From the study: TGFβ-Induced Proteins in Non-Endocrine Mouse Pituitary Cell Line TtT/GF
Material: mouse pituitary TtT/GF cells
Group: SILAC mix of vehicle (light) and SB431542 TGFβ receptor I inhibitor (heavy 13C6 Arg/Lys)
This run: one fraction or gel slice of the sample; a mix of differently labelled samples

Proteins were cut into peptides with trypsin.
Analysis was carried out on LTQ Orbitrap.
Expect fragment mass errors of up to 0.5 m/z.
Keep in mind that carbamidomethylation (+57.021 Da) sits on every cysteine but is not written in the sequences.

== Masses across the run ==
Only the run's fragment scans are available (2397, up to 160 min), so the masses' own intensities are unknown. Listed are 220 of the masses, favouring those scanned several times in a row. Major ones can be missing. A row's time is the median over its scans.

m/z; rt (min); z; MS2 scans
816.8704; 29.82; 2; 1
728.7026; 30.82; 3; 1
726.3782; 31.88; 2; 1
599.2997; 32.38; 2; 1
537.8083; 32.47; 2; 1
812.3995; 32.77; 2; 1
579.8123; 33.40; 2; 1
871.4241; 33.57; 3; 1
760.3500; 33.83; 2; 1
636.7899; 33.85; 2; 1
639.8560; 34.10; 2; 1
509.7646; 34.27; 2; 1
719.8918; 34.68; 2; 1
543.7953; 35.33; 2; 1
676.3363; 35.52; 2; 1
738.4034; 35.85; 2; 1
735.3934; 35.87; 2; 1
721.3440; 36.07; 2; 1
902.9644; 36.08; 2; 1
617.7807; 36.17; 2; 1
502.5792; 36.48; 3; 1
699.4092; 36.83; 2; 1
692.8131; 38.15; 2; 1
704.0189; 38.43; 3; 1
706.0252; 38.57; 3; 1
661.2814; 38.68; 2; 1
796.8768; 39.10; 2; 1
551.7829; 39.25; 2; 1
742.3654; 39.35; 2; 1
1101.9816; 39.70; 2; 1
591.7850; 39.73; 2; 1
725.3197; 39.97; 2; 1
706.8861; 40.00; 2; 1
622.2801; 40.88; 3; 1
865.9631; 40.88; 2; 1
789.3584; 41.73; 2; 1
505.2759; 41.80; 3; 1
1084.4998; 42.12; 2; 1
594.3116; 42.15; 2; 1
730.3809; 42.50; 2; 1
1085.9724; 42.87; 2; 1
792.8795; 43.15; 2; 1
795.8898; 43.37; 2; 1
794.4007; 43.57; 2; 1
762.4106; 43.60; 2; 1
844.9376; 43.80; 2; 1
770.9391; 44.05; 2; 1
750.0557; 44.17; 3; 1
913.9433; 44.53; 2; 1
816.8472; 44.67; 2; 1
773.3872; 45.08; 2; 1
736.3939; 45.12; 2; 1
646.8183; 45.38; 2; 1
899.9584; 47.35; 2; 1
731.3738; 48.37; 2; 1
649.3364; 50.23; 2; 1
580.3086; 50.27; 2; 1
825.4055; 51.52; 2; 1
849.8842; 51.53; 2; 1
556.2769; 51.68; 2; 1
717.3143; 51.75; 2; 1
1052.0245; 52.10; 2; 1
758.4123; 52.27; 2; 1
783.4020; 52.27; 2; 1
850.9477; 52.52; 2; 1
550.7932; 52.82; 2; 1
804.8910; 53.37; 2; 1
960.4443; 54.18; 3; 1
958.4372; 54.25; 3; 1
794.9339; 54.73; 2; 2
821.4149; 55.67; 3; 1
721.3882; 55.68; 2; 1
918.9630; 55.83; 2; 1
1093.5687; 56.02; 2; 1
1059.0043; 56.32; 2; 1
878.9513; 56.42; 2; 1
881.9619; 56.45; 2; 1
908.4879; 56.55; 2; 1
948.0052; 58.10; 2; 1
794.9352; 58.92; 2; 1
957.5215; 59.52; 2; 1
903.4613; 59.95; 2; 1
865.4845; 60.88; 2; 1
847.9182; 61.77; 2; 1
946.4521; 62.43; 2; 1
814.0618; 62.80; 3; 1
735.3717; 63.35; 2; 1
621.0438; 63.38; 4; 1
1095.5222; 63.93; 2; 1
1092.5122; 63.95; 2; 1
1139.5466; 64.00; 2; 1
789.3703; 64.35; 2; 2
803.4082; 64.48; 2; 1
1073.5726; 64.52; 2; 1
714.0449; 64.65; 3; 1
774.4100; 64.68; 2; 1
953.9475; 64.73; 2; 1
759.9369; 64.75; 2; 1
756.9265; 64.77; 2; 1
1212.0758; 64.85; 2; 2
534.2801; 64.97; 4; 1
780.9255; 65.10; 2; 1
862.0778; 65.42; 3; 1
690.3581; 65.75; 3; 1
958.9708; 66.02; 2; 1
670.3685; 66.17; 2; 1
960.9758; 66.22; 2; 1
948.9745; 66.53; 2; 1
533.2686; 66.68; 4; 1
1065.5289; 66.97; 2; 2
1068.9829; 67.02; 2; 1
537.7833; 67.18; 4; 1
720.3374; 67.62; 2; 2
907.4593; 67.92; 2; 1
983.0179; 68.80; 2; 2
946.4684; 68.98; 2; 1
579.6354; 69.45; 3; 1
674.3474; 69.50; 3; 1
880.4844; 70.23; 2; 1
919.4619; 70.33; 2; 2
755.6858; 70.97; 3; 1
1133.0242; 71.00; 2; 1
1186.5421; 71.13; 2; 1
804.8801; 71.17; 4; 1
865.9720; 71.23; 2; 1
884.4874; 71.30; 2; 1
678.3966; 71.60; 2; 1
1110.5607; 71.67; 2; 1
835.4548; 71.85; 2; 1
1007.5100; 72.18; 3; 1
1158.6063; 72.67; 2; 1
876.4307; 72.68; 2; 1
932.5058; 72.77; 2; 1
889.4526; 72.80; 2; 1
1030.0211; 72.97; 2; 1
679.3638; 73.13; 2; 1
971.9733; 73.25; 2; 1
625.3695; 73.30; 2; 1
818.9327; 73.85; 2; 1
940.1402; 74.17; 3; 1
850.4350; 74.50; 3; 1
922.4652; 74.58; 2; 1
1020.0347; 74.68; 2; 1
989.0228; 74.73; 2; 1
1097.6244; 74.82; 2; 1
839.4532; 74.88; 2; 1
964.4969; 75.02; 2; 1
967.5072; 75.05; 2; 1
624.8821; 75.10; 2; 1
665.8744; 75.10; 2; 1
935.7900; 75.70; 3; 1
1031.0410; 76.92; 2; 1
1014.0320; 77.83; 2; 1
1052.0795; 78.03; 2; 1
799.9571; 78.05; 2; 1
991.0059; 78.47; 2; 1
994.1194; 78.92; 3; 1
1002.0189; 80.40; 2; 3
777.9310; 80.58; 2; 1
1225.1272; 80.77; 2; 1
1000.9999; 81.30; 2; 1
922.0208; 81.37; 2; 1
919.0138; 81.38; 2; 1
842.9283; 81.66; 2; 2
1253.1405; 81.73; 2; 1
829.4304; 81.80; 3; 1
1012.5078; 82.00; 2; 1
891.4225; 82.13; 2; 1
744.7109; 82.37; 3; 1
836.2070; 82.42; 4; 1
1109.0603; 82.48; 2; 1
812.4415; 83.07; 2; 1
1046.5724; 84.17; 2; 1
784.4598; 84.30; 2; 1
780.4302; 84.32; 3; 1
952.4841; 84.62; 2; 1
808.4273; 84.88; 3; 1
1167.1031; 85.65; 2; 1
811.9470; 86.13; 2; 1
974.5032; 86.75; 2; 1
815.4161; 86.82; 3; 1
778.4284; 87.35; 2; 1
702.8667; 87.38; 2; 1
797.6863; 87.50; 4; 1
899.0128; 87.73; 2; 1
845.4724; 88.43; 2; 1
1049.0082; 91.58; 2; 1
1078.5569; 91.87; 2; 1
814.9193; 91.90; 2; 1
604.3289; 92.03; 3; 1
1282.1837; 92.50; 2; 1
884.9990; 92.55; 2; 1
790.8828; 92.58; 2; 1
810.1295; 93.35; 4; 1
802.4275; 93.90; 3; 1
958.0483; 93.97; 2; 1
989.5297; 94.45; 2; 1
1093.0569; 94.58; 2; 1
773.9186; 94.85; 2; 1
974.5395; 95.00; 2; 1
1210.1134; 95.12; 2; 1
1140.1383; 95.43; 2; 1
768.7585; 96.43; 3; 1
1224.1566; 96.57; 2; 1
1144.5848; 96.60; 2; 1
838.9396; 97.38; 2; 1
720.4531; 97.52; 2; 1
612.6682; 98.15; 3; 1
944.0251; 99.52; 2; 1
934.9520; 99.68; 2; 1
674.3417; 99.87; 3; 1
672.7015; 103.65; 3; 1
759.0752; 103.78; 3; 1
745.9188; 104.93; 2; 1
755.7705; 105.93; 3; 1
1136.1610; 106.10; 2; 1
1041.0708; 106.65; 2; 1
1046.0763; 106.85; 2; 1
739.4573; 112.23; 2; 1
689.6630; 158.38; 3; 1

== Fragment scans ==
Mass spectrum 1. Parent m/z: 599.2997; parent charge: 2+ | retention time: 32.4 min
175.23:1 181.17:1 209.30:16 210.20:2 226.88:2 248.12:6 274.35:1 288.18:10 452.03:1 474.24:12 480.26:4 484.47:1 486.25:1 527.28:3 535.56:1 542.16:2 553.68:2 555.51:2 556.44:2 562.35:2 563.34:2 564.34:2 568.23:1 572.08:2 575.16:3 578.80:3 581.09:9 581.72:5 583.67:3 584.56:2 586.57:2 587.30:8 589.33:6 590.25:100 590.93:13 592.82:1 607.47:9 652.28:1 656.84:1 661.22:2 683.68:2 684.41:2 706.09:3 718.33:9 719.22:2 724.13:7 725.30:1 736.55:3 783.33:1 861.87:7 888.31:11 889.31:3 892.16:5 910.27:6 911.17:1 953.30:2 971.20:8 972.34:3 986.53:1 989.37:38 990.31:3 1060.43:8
Assignments:
288.18  y2 +LR
474.24  y4 +GE
589.33  y5 +D
718.33  y6 +E
888.31  y8 +GI
989.37  y9 +T
1060.43  y10 +A
209.30  b2 +HA
480.26  b5 +TGI
724.13  b7 +ED
910.27  b9 +GE
590.25  parent-18(2+)
719.22  y6 isotope
725.30  b7 isotope
889.31  y8 isotope
911.17  b9 isotope
990.31  y9 isotope
Possible sequences:
- HATGIEDGELR	99%
From: Cullin-4B (Cul4b, A2A432)

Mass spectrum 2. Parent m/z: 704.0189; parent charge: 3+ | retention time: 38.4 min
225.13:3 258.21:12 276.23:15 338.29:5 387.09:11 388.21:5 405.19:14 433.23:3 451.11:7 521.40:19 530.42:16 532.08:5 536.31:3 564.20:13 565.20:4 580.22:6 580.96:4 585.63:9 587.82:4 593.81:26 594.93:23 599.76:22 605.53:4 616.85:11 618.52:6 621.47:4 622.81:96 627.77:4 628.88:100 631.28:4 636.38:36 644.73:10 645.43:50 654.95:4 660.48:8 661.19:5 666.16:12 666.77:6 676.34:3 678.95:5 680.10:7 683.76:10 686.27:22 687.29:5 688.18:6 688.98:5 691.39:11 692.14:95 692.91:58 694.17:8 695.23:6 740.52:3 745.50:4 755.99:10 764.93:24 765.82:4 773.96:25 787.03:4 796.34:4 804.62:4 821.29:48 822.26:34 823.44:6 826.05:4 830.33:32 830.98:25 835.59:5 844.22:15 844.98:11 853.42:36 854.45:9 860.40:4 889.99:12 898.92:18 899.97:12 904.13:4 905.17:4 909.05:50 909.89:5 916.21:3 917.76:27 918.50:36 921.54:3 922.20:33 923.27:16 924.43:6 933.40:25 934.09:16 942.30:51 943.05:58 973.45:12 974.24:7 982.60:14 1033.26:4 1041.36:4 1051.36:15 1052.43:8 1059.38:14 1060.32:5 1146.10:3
Assignments:
276.23  y2 +EK
405.19  y3 +E
821.29  y7
922.20  y8 +T
1059.38  y9 +H
530.42  y9(2+)
644.73  y11(2+) +TQ
773.96  y13(2+) +EE
830.33  y14(2+) +L
898.92  y15(2+) +H
599.76  y15(3+)
942.30  y16(2+) +S
628.88  y16(3+)
451.11  b4
564.20  b5 +L
1051.36  b9
645.43  b11(2+) +HT
853.42  b15(2+)
917.76  b16(2+) +E
982.60  b17(2+) +E
387.09  y3-18
889.99  y15-18(2+)
933.40  y16-18(2+)
844.22  b15-18(2+)
909.05  b16-18(2+)
973.45  b17-18(2+)
565.20  b5 isotope
1052.43  b9 isotope
1060.32  y9 isotope
Possible sequences:
- LLSHLEETQHTISTDEEK	99%
From: Rho guanine nucleotide exchange factor 1 (Arhgef1, Q61210)

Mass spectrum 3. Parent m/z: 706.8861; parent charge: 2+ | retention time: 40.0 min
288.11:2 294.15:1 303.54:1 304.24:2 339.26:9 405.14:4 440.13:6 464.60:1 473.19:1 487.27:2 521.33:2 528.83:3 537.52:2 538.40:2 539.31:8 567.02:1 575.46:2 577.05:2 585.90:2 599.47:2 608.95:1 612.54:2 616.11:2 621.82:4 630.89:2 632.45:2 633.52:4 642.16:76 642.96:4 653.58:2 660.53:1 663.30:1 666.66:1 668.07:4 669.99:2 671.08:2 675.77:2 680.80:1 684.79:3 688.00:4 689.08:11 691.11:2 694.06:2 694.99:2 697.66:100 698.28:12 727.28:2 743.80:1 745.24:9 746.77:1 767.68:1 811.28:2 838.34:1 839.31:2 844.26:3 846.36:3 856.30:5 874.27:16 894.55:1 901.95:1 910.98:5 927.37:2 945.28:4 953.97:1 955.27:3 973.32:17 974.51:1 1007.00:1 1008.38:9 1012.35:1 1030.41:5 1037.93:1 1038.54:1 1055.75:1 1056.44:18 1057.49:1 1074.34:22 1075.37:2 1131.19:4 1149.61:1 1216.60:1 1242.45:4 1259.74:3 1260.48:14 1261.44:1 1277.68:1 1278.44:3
Assignments:
339.26  y2 +WK(+6)
440.13  y3 +T
539.31  y4 +V
1008.38  y8
585.90  y9(2+) +R(+6)
642.16  y10(2+) +L
405.14  b3 +ELR(+6)
745.24  b6 +PNE
874.27  b7 +E
973.32  b8 +V
1074.34  b9 +T
1260.48  b10 +W
856.30  b7-18
955.27  b8-18
1056.44  b9-18
1242.45  b10-18
846.36  a7
945.28  a8
697.66  parent-18(2+)
974.51  b8 isotope
1057.49  b9-18 isotope
1075.37  b9 isotope
1261.44  b10 isotope
Possible sequences:
- ELR(+6)PNEEVTWK(+6)	99%
From: NADH dehydrogenase [ubiquinone] 1 beta subcomplex subunit 1 (Ndufb1, P0DN34)

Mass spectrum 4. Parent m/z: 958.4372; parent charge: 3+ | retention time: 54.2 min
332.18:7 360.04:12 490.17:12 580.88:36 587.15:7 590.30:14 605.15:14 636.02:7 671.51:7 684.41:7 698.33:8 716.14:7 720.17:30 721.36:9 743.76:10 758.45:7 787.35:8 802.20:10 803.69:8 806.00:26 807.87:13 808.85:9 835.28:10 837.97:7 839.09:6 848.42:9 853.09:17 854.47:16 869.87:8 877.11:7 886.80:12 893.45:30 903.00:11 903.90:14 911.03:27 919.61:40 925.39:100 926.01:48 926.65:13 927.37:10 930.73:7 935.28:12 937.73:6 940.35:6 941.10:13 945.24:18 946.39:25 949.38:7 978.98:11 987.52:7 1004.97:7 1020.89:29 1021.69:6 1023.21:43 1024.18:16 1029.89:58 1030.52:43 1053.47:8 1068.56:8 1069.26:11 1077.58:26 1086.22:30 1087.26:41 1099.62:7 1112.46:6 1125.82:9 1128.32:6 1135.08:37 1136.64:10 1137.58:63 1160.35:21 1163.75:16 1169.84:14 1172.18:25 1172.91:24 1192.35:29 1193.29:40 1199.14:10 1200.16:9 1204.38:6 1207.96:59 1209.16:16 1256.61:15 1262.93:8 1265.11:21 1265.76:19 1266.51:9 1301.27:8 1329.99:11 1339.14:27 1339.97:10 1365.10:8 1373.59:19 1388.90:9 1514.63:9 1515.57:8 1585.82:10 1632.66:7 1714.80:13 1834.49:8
Assignments:
332.18  y3 +GQK
490.17  y5 +GT
605.15  y6 +D
720.17  y7 +D
835.28  y8 +D
1023.21  y10 +GM
1160.35  y11 +H
580.88  y11(2+)
716.14  y14(2+) +AAQ
1632.66  y16 +AM
911.03  y18(2+) +ST
1029.89  y20(2+) +HT
1086.22  y21(2+) +L
1172.91  y23(2+) +AT
1207.96  y24(2+) +A
1265.76  y25(2+) +D
1339.14  y26(2+) +F
893.45  y26(3+)
925.39  y27(3+) +P
1053.47  b10
1514.63  b15
1585.82  b16 +A
926.01  b18(2+) +QH
1135.08  b22(2+)
1192.35  b23(2+) +D
587.15  y6-18
949.38  y9-17
807.87  y16-18(2+)
1020.89  y20-18(2+)
1199.14  y24-18(2+)
1256.61  y25-18(2+)
1329.99  y26-18(2+)
1068.56  b21-18(2+)
787.35  a8
1112.46  a11
848.42  b17-18(2+) or b25(3+)
1077.58  b21(2+) or y21-18(2+)
721.36  y7 isotope
1024.18  y10 isotope
1515.57  b15 isotope
Possible sequences:
- VPFDAATLHTSTAMAAQHGMDDDGTGQK	99%
From: Gelsolin (Gsn, P13020)

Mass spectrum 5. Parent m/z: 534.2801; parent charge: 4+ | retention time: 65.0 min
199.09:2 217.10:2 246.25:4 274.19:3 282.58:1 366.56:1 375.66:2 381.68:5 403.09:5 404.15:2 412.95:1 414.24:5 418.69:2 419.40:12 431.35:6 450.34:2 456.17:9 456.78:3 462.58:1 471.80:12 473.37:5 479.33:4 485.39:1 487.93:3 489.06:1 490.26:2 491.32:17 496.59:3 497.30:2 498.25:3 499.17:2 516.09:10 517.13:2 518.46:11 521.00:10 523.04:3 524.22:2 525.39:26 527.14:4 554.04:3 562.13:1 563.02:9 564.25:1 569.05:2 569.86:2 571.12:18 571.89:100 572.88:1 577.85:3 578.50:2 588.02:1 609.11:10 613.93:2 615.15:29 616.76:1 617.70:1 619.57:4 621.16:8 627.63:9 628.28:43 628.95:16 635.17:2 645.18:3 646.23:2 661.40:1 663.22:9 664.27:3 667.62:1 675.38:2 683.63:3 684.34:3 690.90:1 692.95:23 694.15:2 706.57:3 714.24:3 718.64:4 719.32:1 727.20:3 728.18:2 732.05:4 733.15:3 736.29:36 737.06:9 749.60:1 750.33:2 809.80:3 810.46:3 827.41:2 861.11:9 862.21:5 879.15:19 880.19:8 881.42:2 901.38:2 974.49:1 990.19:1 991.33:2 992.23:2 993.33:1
Assignments:
471.80  y7(2+)
571.89  y9(2+) +AE
628.28  y10(2+) +L
419.40  y10(3+)
692.95  y11(2+) +E
736.29  y12(2+) +S
491.32  y12(3+)
809.80  y13(2+) +F
403.09  b3 +CLE
516.09  b4 +L
663.22  b5 +F
879.15  b7 +SE
496.59  b8(2+) +L
861.11  b7-18
404.15  b3 isotope
517.13  b4 isotope
664.27  b5 isotope
862.21  b7-18 isotope
880.19  b7 isotope
Possible sequences:
- CLELFSELAEDK(+6)ENYK(+6)K(+6)	99%
From: Heat shock protein HSP 90-beta (Hsp90ab1, P11499)

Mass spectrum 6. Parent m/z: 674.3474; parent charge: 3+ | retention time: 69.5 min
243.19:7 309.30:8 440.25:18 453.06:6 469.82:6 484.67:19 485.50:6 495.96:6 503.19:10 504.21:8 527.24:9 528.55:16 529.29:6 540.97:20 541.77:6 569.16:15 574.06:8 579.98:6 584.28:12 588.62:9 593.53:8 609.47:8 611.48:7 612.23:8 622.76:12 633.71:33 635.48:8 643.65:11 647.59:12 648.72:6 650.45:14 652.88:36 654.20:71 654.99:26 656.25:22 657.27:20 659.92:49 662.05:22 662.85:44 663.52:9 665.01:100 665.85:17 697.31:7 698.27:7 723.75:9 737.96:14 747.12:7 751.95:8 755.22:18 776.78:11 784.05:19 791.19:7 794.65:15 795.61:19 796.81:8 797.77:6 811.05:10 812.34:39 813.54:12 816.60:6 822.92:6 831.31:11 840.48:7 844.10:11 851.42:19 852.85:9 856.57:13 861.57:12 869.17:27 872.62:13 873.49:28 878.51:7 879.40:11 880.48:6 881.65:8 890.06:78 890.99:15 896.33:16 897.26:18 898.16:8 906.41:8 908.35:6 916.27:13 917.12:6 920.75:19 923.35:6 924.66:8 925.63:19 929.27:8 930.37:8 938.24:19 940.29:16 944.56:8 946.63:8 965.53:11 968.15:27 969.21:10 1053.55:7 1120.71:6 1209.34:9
Assignments:
569.16  y4
698.27  y5 +E
755.22  y6 +G
812.34  y7 +G
940.29  y8 +Q
527.24  y9(2+) +L
840.48  y16(2+)
890.06  y17(2+) +V
925.63  y18(2+) +A
540.97  b6
612.23  b7 +A
869.17  b10 +SAV
968.15  b11 +V
484.67  b11(2+)
1209.34  b13 +LQ
633.71  b14(2+) +G
662.85  b15(2+) +G
791.19  b17(2+) +EE
920.75  b19(2+) +MQ
453.06  b5-17
652.88  y12-18(2+) or b15-18(2+)
541.77  b6 isotope
813.54  y7 isotope
969.21  b11 isotope
Possible sequences:
- NGAVQAASAVVLQGGEEMQR(+6)	99%
From: Xaa-Pro dipeptidase (Pepd, Q11136)

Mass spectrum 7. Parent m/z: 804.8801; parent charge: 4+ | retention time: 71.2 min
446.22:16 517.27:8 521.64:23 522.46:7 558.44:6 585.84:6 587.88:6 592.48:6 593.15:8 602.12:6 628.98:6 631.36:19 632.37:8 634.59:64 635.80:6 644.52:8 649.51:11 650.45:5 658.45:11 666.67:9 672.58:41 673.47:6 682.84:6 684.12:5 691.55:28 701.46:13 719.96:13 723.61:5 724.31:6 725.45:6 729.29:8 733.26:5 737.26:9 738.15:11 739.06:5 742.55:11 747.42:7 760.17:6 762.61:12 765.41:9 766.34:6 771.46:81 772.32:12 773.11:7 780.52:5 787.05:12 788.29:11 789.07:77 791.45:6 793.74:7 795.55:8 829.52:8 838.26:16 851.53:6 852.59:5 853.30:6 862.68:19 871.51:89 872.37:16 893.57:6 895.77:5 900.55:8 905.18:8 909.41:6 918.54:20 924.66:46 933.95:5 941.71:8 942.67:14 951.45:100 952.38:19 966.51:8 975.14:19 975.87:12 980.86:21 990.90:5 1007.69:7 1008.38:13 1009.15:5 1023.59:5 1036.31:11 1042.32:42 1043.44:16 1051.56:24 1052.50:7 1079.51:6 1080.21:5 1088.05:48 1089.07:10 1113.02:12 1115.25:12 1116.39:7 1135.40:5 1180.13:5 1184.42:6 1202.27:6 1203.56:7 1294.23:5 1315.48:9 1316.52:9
Assignments:
446.22  y4
517.27  y5 +A
631.36  y6 +N
1042.32  y10
691.55  y13(2+) +NPK
771.46  y14(2+) +C
871.51  y16(2+) +EA
951.45  y17(2+) +C
1008.38  y18(2+) +L
672.58  y18(3+)
1051.56  y19(2+) +S
701.46  y19(3+)
1315.48  b11
658.45  b11(2+)
838.26  b14(2+) +CEA
918.54  b15(2+) +C
975.87  b16(2+) +N
1088.05  b18(2+) +PK
924.66  b24(3+)
829.52  b14-18(2+)
634.59  y17(3+) or y12(2+)
632.37  y6 isotope
1043.44  y10 isotope
Possible sequences:
- YNDFLHDPLSLCEACNPKPNAENAISAR	99%
From: Putative phospholipase B-like 2 (Plbd2, Q3TCN2)

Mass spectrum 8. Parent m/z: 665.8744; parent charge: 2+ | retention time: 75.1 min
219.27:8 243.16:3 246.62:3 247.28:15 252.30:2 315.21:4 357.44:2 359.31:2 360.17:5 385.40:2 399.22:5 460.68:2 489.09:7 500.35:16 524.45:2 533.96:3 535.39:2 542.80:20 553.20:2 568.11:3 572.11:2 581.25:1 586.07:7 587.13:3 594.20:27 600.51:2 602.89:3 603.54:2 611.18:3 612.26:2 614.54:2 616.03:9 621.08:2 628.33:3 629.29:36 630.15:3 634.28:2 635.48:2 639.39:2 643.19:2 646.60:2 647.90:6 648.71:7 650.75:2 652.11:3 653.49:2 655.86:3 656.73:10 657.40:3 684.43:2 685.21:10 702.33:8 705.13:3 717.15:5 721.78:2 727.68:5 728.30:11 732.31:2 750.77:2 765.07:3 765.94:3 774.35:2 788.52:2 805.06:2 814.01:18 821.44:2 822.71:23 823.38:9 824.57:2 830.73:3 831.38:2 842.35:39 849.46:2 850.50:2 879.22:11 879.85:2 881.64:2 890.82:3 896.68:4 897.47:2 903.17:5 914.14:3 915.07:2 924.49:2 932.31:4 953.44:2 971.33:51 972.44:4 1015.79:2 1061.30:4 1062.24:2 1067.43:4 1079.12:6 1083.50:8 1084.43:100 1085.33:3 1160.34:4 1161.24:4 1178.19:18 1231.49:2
Assignments:
399.22  y3 +FVK(+6)
500.35  y4 +T
629.29  y5 +E
728.30  y6 +V
842.35  y7 +N
971.33  y8 +E
1084.43  y9 +L
542.80  y9(2+)
616.03  y10(2+) +F
247.28  b2 +VF
360.17  b3 +L
489.09  b4 +E
702.33  b6 +NV
831.38  b7 +E
932.31  b8 +T
1178.19  b10 +FV
611.18  y5-18
953.44  y8-18
1067.43  y9-17
586.07  b5-17
685.21  b6-17
219.27  a2
656.73  parent-18(2+)
587.13  b5-17 isotope
630.15  y5 isotope
972.44  y8 isotope
1085.33  y9 isotope
Possible sequences:
- VFLENVETFVK(+6)	99%
From: Elongator complex protein 1 (Elp1, Q7TT37)

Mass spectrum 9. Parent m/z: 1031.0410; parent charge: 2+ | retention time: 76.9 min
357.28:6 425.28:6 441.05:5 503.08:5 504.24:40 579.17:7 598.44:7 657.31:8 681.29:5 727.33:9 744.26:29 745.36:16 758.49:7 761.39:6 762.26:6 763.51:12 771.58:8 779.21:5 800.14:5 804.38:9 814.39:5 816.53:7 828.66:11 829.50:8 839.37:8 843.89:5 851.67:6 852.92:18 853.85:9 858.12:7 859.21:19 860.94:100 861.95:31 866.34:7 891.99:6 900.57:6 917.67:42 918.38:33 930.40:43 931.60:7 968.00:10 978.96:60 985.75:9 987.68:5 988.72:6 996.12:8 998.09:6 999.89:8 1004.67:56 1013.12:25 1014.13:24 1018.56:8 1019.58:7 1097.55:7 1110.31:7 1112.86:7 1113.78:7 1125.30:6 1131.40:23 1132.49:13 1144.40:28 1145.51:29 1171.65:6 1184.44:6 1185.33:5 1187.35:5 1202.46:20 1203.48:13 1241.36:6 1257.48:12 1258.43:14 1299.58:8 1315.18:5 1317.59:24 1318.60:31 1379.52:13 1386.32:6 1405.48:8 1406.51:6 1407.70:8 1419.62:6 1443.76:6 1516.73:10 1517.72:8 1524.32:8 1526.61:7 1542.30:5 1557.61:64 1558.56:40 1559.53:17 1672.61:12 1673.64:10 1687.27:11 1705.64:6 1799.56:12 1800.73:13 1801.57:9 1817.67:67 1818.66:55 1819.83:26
Assignments:
357.28  y3 +LPK
744.26  y6 +CNL
859.21  y7 +D
930.40  y8 +A
1144.40  y10 +TL
1257.48  y11 +L
1557.61  y14 +GNE
779.21  y14(2+)
1672.61  y15 +D
504.24  b4
804.38  b7 +GNE
1018.56  b9 +LT
1131.40  b10 +L
1202.46  b11 +A
1317.59  b12 +D
852.92  b15(2+) +CNL
1817.67  b16 +L
727.33  y6-17
657.31  b6-18
1184.44  b11-18
1299.58  b12-18
745.36  y6 isotope
1019.58  b9 isotope
1132.49  b10 isotope
1203.48  b11 isotope
1558.56  y14 isotope
1673.64  y15 isotope
1818.66  b16 isotope
Possible sequences:
- KFLDGNELTLADCNLLPK	99%
From: Chloride intracellular channel protein 1 (Clic1, Q9Z1Q5)

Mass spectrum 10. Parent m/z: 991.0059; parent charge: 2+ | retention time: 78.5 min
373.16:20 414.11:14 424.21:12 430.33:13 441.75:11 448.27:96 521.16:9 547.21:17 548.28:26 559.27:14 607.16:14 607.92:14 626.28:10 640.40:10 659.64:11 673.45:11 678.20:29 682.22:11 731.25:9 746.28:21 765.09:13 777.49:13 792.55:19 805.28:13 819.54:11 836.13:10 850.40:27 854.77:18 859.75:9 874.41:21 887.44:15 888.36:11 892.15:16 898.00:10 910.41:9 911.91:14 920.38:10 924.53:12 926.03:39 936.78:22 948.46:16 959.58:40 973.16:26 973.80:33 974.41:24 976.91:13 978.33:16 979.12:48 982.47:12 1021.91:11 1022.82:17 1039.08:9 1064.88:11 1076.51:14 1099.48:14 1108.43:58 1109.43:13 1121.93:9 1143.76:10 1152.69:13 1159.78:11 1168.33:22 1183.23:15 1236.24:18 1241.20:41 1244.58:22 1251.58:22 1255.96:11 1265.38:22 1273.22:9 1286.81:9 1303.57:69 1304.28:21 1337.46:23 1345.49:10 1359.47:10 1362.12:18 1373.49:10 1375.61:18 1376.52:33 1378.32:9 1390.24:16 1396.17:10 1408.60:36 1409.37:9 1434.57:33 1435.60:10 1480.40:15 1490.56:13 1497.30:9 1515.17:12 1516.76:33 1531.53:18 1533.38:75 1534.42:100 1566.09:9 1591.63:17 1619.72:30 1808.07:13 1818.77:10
Assignments:
448.27  y4
547.21  y5 +V
678.20  y6 +M
777.49  y7 +V
979.12  y9 +SD
1108.43  y10 +E
1337.46  y12 +TQ
1408.60  y13 +A
1303.57  b13
1434.57  b14 +M
1533.38  b15 +V
373.16  y3-18
874.41  y8-18
626.28  b7-18
1109.43  y10 isotope
1435.60  b14 isotope
Possible sequences:
- STASLLATQESDVMVGPFK	99%
From: PALM2-AKAP2 fusion protein (Pakap, O54931)

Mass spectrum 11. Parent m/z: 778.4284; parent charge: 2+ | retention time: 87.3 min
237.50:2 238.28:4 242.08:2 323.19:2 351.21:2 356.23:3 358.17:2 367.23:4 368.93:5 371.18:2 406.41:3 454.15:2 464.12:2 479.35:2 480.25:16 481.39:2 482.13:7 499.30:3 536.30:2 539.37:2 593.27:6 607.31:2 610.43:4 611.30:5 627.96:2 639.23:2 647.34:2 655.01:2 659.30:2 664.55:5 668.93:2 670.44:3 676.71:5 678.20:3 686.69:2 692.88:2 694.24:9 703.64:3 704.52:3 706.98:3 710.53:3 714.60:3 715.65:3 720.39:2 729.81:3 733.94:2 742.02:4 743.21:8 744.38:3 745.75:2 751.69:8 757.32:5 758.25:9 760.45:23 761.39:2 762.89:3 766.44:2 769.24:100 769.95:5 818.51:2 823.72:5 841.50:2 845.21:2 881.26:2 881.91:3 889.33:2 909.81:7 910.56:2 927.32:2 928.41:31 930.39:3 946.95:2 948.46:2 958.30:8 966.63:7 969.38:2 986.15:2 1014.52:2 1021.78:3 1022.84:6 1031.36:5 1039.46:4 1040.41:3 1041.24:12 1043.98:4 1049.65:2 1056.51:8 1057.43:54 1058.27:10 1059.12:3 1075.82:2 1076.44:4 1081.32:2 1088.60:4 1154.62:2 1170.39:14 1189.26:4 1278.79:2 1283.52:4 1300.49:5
Assignments:
367.23  y3 +EGR(+6)
480.25  y4 +L
593.27  y5 +I
694.24  y6 +T
928.41  y8 +FS
1057.43  y9 +E
1170.39  y10 +I
1283.52  y11 +L
499.30  b5
1076.44  b10
1039.46  y9-18
368.93  b4-17
482.13  b5-17
611.30  b6-17
757.32  b7-18
758.25  b7-17
845.21  b8-17
1300.49  b12-18
358.17  a4
769.24  parent-18(2+)
481.39  y4 isotope
1058.27  y9 isotope
Possible sequences:
- QGSLIEFSTILEGR(+6)	99%
From: Wolframin (Wfs1, P56695)

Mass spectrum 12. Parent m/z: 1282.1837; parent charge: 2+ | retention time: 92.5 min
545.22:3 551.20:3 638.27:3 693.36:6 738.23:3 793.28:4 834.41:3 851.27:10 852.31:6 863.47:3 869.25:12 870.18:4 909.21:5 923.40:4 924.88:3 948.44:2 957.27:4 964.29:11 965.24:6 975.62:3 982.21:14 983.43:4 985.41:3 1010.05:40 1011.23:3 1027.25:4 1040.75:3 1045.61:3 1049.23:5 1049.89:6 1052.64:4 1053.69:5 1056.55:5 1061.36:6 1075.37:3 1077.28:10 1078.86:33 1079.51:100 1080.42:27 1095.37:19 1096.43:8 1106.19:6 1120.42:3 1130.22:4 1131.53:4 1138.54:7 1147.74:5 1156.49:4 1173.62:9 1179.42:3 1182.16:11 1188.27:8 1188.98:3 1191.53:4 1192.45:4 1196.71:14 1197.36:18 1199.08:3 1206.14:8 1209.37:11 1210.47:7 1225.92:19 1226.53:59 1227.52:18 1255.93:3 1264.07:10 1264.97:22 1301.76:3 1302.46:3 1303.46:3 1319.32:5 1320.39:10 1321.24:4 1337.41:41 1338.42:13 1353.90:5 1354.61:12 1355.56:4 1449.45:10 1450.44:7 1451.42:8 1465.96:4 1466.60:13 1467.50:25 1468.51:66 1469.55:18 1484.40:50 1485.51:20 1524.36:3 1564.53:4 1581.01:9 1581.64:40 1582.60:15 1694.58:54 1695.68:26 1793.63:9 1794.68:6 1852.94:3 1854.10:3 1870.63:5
Assignments:
693.36  y6
1079.51  y9 +PCE
1226.53  y10 +F
1354.61  y11 +Q
1468.51  y12 +N
1581.64  y13 +L
1694.58  y14 +L
1793.63  y15 +V
1010.05  y17(2+) +PQ
1182.16  y20(2+) +QES
1225.92  y21(2+) +S
545.22  b5
869.25  b8 +PQV
1095.37  b10 +LL
1337.41  b12 +NQ
1484.40  b13 +F
1870.63  b16 +PCE
1061.36  y9-18
1451.42  y12-17
851.27  b8-18
1077.28  b10-18
1191.53  b11-18
1319.32  b12-18
1320.39  b12-17
1466.60  b13-18
1467.50  b13-17
964.29  b9-18 or y8-18
982.21  b9 or y8
1209.37  b11 or y10-17
870.18  b8 isotope
1080.42  y9 isotope
1096.43  b10 isotope
1227.52  y10 isotope
1321.24  b12-17 isotope
1338.42  b12 isotope
1355.56  y11 isotope
1469.55  y12 isotope
1485.51  b13 isotope
1582.60  y13 isotope
1695.68  y14 isotope
1794.68  y15 isotope
Possible sequences:
- LSQESPQVLLNQFPCENLLTVK(+6)	99%
From: Tubulin--tyrosine ligase-like protein 12 (Ttll12, Q3UDE2)

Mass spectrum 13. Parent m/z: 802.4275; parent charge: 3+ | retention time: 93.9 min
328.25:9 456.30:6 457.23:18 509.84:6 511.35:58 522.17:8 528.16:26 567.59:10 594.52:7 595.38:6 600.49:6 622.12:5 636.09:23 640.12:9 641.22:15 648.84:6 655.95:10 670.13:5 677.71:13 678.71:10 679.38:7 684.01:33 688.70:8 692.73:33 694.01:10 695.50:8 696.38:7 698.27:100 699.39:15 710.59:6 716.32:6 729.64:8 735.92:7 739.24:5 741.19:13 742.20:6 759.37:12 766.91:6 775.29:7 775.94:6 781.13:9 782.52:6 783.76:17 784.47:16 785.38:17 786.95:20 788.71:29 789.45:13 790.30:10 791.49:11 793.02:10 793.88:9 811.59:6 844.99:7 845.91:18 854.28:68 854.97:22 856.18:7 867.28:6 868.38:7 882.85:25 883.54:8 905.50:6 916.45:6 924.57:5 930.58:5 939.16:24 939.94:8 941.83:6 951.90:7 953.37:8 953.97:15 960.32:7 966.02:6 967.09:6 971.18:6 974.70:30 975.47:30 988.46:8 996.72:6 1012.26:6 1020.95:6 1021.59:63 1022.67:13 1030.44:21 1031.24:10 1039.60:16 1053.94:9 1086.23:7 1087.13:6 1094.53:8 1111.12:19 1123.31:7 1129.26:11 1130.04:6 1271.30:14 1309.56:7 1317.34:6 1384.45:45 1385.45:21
Assignments:
328.25  y2 +FR(+6)
457.23  y3 +E
641.22  y5 +LA
698.27  y6 +G
924.57  y8 +IL
1021.59  y9 +P
511.35  y9(2+)
567.59  y10(2+) +L
782.52  y13(2+) +HEY
996.72  y17(2+)
1053.94  y18(2+) +D
1111.12  y19(2+) +N
1271.30  b11
636.09  b11(2+)
1384.45  b12 +L
692.73  b12(2+)
854.28  b15(2+) +PIL
882.85  b16(2+) +G
974.70  b18(2+) +LA
1039.60  b19(2+) +E
684.01  b12-18(2+)
1030.44  b19-18(2+)
528.16  y4 or b5
741.19  b13(2+) or y19(3+)
699.39  y6 isotope
1022.67  y9 isotope
1385.45  b12 isotope
Possible sequences:
- IANDNSLNHEYLPILGLAEFR(+6)	99%
From: Aspartate aminotransferase, cytoplasmic (Got1, P05201)

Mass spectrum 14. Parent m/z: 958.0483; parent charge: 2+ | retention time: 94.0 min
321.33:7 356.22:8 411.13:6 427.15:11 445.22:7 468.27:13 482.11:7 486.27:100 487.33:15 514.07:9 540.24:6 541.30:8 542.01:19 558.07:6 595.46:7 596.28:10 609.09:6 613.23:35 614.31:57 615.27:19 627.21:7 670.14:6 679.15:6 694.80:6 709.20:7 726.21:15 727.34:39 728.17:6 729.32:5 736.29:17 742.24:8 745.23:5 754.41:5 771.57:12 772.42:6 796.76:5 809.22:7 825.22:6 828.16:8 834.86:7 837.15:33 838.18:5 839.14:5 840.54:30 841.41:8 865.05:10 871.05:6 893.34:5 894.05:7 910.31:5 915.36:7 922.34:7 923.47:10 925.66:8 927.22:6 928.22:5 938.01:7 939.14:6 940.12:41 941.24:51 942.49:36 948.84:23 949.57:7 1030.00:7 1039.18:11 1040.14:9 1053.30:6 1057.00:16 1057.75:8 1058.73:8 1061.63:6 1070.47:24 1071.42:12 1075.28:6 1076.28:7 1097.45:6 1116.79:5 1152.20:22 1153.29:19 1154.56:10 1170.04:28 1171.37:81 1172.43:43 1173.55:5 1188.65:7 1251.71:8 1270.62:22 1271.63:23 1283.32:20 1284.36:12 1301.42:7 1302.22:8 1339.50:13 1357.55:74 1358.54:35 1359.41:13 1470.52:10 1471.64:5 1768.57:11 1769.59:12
Assignments:
486.27  y4
614.31  y5 +K
727.34  y6 +I
840.54  y7 +L
941.24  y8 +T
1070.47  y9 +E
1171.37  y10 +T
1270.62  y11 +V
1357.55  y12 +S
1470.52  y13 +L
736.29  y13(2+)
771.57  y14(2+) +A
837.15  y15(2+) +M
445.22  b4
558.07  b5 +L
1075.28  b10
1188.65  b11 +L
1301.42  b12 +I
468.27  y4-18
596.28  y5-18
923.47  y8-18
1154.56  y10-17
356.22  b3-18
427.15  b4-18
540.24  b5-18
627.21  b6-18
726.21  b7-18
948.84  parent-18(2+)
487.33  y4 isotope
615.27  y5 isotope
728.17  y6 isotope
841.41  y7 isotope
1071.42  y9 isotope
1172.43  y10 isotope
1358.54  y12 isotope
1471.64  y13 isotope
Possible sequences:
- EIMALSVTETLIKPLEK	99%
From: Rho GTPase-activating protein 10 (Arhgap10, Q6Y5D8)

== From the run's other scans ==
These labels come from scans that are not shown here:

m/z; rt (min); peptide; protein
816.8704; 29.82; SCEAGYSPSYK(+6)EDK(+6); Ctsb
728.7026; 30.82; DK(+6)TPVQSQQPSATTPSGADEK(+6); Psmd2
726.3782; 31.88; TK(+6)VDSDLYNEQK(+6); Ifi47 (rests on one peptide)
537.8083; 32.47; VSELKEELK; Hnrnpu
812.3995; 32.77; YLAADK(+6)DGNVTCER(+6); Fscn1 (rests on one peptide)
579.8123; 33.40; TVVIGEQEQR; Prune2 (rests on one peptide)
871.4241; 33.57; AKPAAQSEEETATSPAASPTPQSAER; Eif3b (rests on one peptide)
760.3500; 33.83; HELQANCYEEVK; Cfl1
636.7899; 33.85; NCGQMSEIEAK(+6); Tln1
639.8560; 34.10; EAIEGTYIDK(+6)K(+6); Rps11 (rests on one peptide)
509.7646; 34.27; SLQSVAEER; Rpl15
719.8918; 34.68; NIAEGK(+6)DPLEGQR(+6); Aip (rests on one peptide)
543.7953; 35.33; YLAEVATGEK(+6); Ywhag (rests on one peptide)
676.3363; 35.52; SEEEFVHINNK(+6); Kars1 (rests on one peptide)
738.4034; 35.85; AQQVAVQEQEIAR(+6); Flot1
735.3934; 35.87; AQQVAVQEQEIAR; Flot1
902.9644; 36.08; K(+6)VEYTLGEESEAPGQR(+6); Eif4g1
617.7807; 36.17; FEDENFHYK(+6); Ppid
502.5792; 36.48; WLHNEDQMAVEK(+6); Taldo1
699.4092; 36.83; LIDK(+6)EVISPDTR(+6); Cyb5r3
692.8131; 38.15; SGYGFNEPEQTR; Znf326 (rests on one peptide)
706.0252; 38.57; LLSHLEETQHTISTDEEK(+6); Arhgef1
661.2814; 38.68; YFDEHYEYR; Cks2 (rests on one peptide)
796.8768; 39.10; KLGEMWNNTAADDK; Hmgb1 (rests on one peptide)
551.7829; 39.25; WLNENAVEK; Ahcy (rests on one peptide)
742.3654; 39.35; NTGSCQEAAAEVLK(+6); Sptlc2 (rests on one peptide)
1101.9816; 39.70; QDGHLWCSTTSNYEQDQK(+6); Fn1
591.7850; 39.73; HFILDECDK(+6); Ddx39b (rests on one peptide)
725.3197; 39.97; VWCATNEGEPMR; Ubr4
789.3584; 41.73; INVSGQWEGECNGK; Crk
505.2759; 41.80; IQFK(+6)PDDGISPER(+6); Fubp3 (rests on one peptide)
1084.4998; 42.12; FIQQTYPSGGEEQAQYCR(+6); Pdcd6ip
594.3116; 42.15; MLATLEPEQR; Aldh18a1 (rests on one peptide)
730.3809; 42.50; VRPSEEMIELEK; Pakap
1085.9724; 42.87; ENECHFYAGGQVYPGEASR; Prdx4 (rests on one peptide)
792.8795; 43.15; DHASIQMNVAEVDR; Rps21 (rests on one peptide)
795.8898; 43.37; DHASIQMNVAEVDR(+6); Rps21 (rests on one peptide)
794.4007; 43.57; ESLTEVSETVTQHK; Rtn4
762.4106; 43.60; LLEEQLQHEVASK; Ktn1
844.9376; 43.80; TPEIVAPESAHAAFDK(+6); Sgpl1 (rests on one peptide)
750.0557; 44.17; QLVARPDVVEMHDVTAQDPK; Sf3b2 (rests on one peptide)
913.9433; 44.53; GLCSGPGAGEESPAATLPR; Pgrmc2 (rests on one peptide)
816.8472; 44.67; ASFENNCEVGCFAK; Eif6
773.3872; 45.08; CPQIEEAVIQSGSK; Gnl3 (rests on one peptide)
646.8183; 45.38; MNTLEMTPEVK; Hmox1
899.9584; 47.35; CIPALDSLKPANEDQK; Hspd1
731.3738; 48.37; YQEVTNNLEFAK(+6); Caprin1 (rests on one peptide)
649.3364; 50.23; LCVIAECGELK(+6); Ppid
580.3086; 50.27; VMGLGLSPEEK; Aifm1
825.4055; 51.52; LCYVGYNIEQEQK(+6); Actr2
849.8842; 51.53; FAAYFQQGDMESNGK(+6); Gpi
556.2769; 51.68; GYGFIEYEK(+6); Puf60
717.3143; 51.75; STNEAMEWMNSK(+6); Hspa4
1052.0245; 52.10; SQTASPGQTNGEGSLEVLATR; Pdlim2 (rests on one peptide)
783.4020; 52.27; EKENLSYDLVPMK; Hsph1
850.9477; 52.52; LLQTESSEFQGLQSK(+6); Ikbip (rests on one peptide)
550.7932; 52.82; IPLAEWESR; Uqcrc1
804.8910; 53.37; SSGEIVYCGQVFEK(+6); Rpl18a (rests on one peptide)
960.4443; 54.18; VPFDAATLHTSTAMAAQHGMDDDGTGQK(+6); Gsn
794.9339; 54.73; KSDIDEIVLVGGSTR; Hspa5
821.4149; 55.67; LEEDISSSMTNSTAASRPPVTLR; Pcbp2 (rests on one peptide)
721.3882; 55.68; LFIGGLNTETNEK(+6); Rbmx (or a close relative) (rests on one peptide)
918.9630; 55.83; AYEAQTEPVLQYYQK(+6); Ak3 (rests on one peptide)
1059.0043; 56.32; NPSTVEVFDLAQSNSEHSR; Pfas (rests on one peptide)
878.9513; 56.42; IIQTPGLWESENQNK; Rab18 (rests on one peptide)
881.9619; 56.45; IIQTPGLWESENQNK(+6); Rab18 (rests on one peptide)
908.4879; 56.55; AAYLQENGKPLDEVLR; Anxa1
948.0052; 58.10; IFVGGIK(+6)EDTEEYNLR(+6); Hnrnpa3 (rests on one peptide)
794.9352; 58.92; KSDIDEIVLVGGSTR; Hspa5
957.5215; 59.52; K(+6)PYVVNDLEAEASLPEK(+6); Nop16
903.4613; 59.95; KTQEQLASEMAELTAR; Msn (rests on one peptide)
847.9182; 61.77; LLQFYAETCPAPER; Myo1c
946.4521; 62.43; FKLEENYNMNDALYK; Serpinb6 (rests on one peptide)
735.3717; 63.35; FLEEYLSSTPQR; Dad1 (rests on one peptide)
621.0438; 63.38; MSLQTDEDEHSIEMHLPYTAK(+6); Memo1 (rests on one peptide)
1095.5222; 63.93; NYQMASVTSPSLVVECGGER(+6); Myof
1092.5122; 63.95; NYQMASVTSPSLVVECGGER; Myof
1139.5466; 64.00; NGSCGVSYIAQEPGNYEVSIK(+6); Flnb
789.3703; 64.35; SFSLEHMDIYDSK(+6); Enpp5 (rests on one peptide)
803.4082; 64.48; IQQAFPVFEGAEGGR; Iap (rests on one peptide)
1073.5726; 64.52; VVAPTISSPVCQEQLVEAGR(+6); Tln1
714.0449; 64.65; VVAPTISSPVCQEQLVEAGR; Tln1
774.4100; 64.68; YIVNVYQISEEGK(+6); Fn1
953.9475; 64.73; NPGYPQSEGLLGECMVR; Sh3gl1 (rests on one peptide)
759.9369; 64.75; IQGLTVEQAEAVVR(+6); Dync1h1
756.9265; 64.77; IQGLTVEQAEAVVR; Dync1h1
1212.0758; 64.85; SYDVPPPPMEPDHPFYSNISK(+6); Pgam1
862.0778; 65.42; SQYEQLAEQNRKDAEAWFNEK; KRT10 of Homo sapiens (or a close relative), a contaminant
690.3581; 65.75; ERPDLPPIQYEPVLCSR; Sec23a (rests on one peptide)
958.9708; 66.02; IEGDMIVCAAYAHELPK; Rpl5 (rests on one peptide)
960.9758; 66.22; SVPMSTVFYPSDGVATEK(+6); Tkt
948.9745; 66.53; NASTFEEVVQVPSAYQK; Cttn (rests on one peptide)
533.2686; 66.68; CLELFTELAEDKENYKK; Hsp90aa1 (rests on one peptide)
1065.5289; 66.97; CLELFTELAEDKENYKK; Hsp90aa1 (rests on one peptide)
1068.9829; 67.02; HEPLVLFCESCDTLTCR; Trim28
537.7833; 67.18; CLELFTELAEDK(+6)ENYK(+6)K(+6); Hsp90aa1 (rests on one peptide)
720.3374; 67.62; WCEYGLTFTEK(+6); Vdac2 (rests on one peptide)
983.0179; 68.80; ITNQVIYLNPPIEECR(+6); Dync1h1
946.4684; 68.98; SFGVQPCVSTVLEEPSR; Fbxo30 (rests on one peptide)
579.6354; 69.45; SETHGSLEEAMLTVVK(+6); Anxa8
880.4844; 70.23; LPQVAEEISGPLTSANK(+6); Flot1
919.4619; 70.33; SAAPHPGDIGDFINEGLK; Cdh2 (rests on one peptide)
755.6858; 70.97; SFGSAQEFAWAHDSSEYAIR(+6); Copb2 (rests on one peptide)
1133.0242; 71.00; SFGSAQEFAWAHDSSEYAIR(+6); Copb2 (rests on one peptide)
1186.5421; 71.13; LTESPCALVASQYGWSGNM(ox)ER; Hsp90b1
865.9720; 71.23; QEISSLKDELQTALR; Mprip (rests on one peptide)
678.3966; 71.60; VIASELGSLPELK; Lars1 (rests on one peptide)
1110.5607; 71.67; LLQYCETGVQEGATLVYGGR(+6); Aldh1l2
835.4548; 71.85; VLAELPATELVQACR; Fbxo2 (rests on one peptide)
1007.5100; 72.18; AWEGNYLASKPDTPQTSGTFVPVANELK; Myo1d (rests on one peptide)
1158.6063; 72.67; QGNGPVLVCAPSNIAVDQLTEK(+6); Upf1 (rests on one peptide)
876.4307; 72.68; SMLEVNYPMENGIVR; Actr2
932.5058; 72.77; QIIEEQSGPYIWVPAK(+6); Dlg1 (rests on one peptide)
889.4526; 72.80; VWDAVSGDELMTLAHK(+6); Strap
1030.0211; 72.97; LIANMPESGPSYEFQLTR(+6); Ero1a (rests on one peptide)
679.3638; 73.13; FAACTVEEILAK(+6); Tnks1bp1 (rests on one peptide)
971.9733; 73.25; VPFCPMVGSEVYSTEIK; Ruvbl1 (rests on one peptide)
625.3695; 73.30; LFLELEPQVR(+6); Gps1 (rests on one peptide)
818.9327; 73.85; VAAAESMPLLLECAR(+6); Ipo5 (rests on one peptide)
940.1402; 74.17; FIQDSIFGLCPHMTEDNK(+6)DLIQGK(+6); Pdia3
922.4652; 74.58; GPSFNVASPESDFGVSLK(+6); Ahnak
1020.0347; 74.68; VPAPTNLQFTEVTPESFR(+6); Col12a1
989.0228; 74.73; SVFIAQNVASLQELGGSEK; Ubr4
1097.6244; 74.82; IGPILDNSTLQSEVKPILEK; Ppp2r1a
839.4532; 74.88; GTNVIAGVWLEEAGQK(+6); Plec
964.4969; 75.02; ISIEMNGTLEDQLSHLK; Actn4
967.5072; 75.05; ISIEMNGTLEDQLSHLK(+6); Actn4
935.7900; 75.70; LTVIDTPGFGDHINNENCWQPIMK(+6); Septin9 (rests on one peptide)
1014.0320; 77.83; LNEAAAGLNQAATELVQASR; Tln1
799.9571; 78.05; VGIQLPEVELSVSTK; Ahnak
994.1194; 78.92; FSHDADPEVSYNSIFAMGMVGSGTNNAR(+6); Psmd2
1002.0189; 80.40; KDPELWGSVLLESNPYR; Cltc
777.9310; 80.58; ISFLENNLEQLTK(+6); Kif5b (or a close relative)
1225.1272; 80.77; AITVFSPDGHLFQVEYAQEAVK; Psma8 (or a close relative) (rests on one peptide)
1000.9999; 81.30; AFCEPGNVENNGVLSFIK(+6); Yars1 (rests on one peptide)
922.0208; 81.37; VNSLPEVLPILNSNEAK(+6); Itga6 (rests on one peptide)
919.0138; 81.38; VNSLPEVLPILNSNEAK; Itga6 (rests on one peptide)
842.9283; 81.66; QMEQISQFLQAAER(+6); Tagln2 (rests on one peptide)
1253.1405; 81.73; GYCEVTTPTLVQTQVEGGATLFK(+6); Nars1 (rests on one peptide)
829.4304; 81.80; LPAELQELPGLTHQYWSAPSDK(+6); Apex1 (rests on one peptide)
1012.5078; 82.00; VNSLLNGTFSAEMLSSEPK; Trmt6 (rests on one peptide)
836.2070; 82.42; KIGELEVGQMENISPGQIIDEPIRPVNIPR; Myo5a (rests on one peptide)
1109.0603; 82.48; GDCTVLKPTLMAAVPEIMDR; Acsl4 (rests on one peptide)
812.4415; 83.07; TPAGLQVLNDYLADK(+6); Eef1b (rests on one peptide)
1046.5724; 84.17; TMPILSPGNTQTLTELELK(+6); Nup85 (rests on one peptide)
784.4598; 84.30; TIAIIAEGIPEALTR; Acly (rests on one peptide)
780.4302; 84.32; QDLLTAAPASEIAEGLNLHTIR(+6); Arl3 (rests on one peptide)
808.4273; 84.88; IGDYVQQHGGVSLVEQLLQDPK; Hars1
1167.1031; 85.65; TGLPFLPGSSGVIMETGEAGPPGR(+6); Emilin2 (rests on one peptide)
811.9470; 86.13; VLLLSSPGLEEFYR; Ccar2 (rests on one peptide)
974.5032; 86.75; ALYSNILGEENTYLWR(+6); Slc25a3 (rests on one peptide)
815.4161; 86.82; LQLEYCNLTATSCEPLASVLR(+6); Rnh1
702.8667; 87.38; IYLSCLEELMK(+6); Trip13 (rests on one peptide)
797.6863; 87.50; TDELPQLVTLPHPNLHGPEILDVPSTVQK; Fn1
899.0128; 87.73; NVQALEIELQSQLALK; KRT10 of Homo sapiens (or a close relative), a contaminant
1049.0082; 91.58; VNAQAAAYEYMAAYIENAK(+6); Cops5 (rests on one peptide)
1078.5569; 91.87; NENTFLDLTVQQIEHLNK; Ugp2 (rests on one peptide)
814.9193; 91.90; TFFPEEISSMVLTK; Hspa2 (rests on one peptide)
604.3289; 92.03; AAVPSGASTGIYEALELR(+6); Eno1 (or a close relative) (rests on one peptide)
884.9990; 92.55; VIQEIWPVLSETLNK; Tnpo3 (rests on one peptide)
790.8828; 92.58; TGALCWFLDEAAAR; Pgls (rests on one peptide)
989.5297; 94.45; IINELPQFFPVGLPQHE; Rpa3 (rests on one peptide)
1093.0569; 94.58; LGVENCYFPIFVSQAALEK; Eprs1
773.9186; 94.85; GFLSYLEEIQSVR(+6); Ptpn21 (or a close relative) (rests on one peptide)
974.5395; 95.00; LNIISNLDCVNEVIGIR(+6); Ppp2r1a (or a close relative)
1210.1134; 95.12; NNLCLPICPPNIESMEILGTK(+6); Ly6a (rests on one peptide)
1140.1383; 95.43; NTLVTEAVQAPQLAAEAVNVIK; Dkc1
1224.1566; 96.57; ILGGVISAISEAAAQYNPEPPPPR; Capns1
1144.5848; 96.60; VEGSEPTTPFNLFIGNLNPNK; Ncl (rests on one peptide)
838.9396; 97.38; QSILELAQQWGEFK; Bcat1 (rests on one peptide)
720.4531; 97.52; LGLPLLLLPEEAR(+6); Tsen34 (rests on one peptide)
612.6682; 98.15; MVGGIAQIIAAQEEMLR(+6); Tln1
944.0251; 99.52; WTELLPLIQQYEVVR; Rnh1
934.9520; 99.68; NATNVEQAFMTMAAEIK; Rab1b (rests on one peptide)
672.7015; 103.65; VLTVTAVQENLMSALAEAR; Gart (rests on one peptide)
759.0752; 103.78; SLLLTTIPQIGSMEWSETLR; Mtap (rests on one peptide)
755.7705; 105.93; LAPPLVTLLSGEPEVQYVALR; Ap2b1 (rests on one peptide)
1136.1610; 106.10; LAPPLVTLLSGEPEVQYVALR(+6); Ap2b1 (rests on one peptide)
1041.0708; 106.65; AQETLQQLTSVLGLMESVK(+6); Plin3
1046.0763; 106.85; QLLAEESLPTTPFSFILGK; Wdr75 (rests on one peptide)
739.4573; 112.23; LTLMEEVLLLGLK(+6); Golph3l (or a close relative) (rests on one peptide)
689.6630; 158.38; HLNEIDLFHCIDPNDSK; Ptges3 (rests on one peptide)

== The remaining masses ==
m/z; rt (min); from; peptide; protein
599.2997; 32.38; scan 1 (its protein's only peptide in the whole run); HATGIEDGELR; Cul4b (rests on one peptide)
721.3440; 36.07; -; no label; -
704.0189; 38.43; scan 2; LLSHLEETQHTISTDEEK; Arhgef1
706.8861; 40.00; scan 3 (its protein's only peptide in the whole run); ELR(+6)PNEEVTWK(+6); Ndufb1 (rests on one peptide)
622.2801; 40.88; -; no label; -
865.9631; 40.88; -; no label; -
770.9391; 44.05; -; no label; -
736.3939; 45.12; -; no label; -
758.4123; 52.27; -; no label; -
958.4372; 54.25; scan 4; VPFDAATLHTSTAMAAQHGMDDDGTGQK; Gsn
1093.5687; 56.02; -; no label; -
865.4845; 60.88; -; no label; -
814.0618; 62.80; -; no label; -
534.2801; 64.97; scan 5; CLELFSELAEDK(+6)ENYK(+6)K(+6); Hsp90ab1
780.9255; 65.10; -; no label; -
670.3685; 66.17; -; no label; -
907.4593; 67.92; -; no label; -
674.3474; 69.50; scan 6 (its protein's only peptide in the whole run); NGAVQAASAVVLQGGEEMQR(+6); Pepd (rests on one peptide)
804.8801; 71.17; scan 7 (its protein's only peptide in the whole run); YNDFLHDPLSLCEACNPKPNAENAISAR; Plbd2 (rests on one peptide)
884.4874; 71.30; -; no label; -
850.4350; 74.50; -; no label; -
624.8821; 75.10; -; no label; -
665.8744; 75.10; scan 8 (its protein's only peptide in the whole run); VFLENVETFVK(+6); Elp1 (rests on one peptide)
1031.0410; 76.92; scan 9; KFLDGNELTLADCNLLPK; Clic1
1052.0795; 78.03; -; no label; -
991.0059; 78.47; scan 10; STASLLATQESDVMVGPFK; Pakap
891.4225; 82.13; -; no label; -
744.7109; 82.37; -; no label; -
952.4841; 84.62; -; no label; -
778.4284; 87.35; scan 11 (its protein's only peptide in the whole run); QGSLIEFSTILEGR(+6); Wfs1 (rests on one peptide)
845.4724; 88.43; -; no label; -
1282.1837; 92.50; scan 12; LSQESPQVLLNQFPCENLLTVK(+6); Ttll12
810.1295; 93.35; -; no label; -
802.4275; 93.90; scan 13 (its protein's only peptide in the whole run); IANDNSLNHEYLPILGLAEFR(+6); Got1 (rests on one peptide)
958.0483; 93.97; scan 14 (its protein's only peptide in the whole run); EIMALSVTETLIKPLEK; Arhgap10 (rests on one peptide)
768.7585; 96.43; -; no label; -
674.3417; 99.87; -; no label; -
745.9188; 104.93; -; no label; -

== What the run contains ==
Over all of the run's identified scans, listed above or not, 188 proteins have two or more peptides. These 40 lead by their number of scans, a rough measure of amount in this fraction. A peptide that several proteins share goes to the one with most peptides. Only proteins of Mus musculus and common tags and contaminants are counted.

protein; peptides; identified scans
Actin, cytoplasmic 2 (Actg1, P63260) (or a close relative); 5; 153
Vimentin (Vim, P20152); 4; 60
Plectin (Plec, Q9QXS1); 13; 23
Endoplasmic reticulum chaperone BiP (Hspa5, P20029); 6; 20
Spectrin beta chain, non-erythrocytic 1 (Sptbn1, Q62261); 8; 18
Talin-1 (Tln1, P26039); 8; 18
T-complex protein 1 subunit beta (Cct2, P80314); 2; 17
Endoplasmin (Hsp90b1, P08113); 2; 16
AHNAK nucleoprotein (Ahnak, E9Q616); 8; 15
Heat shock protein HSP 90-beta (Hsp90ab1, P11499); 4; 15
Filamin-B (Flnb, Q80X90); 7; 14
Cofilin-1 (Cfl1, P18760); 4; 13
Prelamin-A/C (Lmna, P48678); 3; 13
Filamin-A (Flna, Q8BTM8); 6; 12
Cytoplasmic dynein 1 heavy chain 1 (Dync1h1, Q9JHU4); 5; 11
Fibronectin (Fn1, P11276); 5; 11
Heat shock cognate 71 kDa protein (Hspa8, P63017); 3; 11
Alpha-actinin-4 (Actn4, P57780); 6; 10
Gelsolin (Gsn, P13020); 4; 10
Clathrin heavy chain 1 (Cltc, Q68FD5); 3; 10
Protein disulfide-isomerase A3 (Pdia3, P27773); 4; 9
Bifunctional glutamate/proline--tRNA ligase (Eprs1, Q8CGC7); 4; 8
Myosin-9 (Myh9, Q8VDD5); 4; 8
Small ribosomal subunit protein RACK1 (Rack1, P68040); 2; 8
Phosphoglycerate mutase 1 (Pgam1, Q9DBJ1); 2; 8
Annexin A1 (Anxa1, P10107); 2; 8
Dystonin (Dst, Q91ZU6); 5; 7
Alpha-actinin-1 (Actn1, Q7TPR4); 4; 7
Vigilin (Hdlbp, Q8VDJ3); 4; 7
Prolow-density lipoprotein receptor-related protein 1 (Lrp1, Q91ZX7); 3; 7
Ras GTPase-activating-like protein IQGAP1 (Iqgap1, Q9JKF1); 3; 7
26S proteasome non-ATPase regulatory subunit 2 (Psmd2, Q8VDM4); 3; 7
Ribonuclease inhibitor (Rnh1, Q91VI7); 3; 7
Serpin H1 (Serpinh1, P19324); 3; 7
Ribosome-binding protein 1 (Rrbp1, Q99PL5); 3; 7
Spectrin alpha chain, non-erythrocytic 1 (Sptan1, P16546); 5; 6
Tropomyosin alpha-1 chain (Tpm1, P58771) (or a close relative); 4; 6
Protein ERGIC-53 (Lman1, Q9D0F3); 3; 6
60 kDa heat shock protein, mitochondrial (Hspd1, P63038); 3; 6
Kinesin-1 heavy chain (Kif5b, Q61768); 3; 6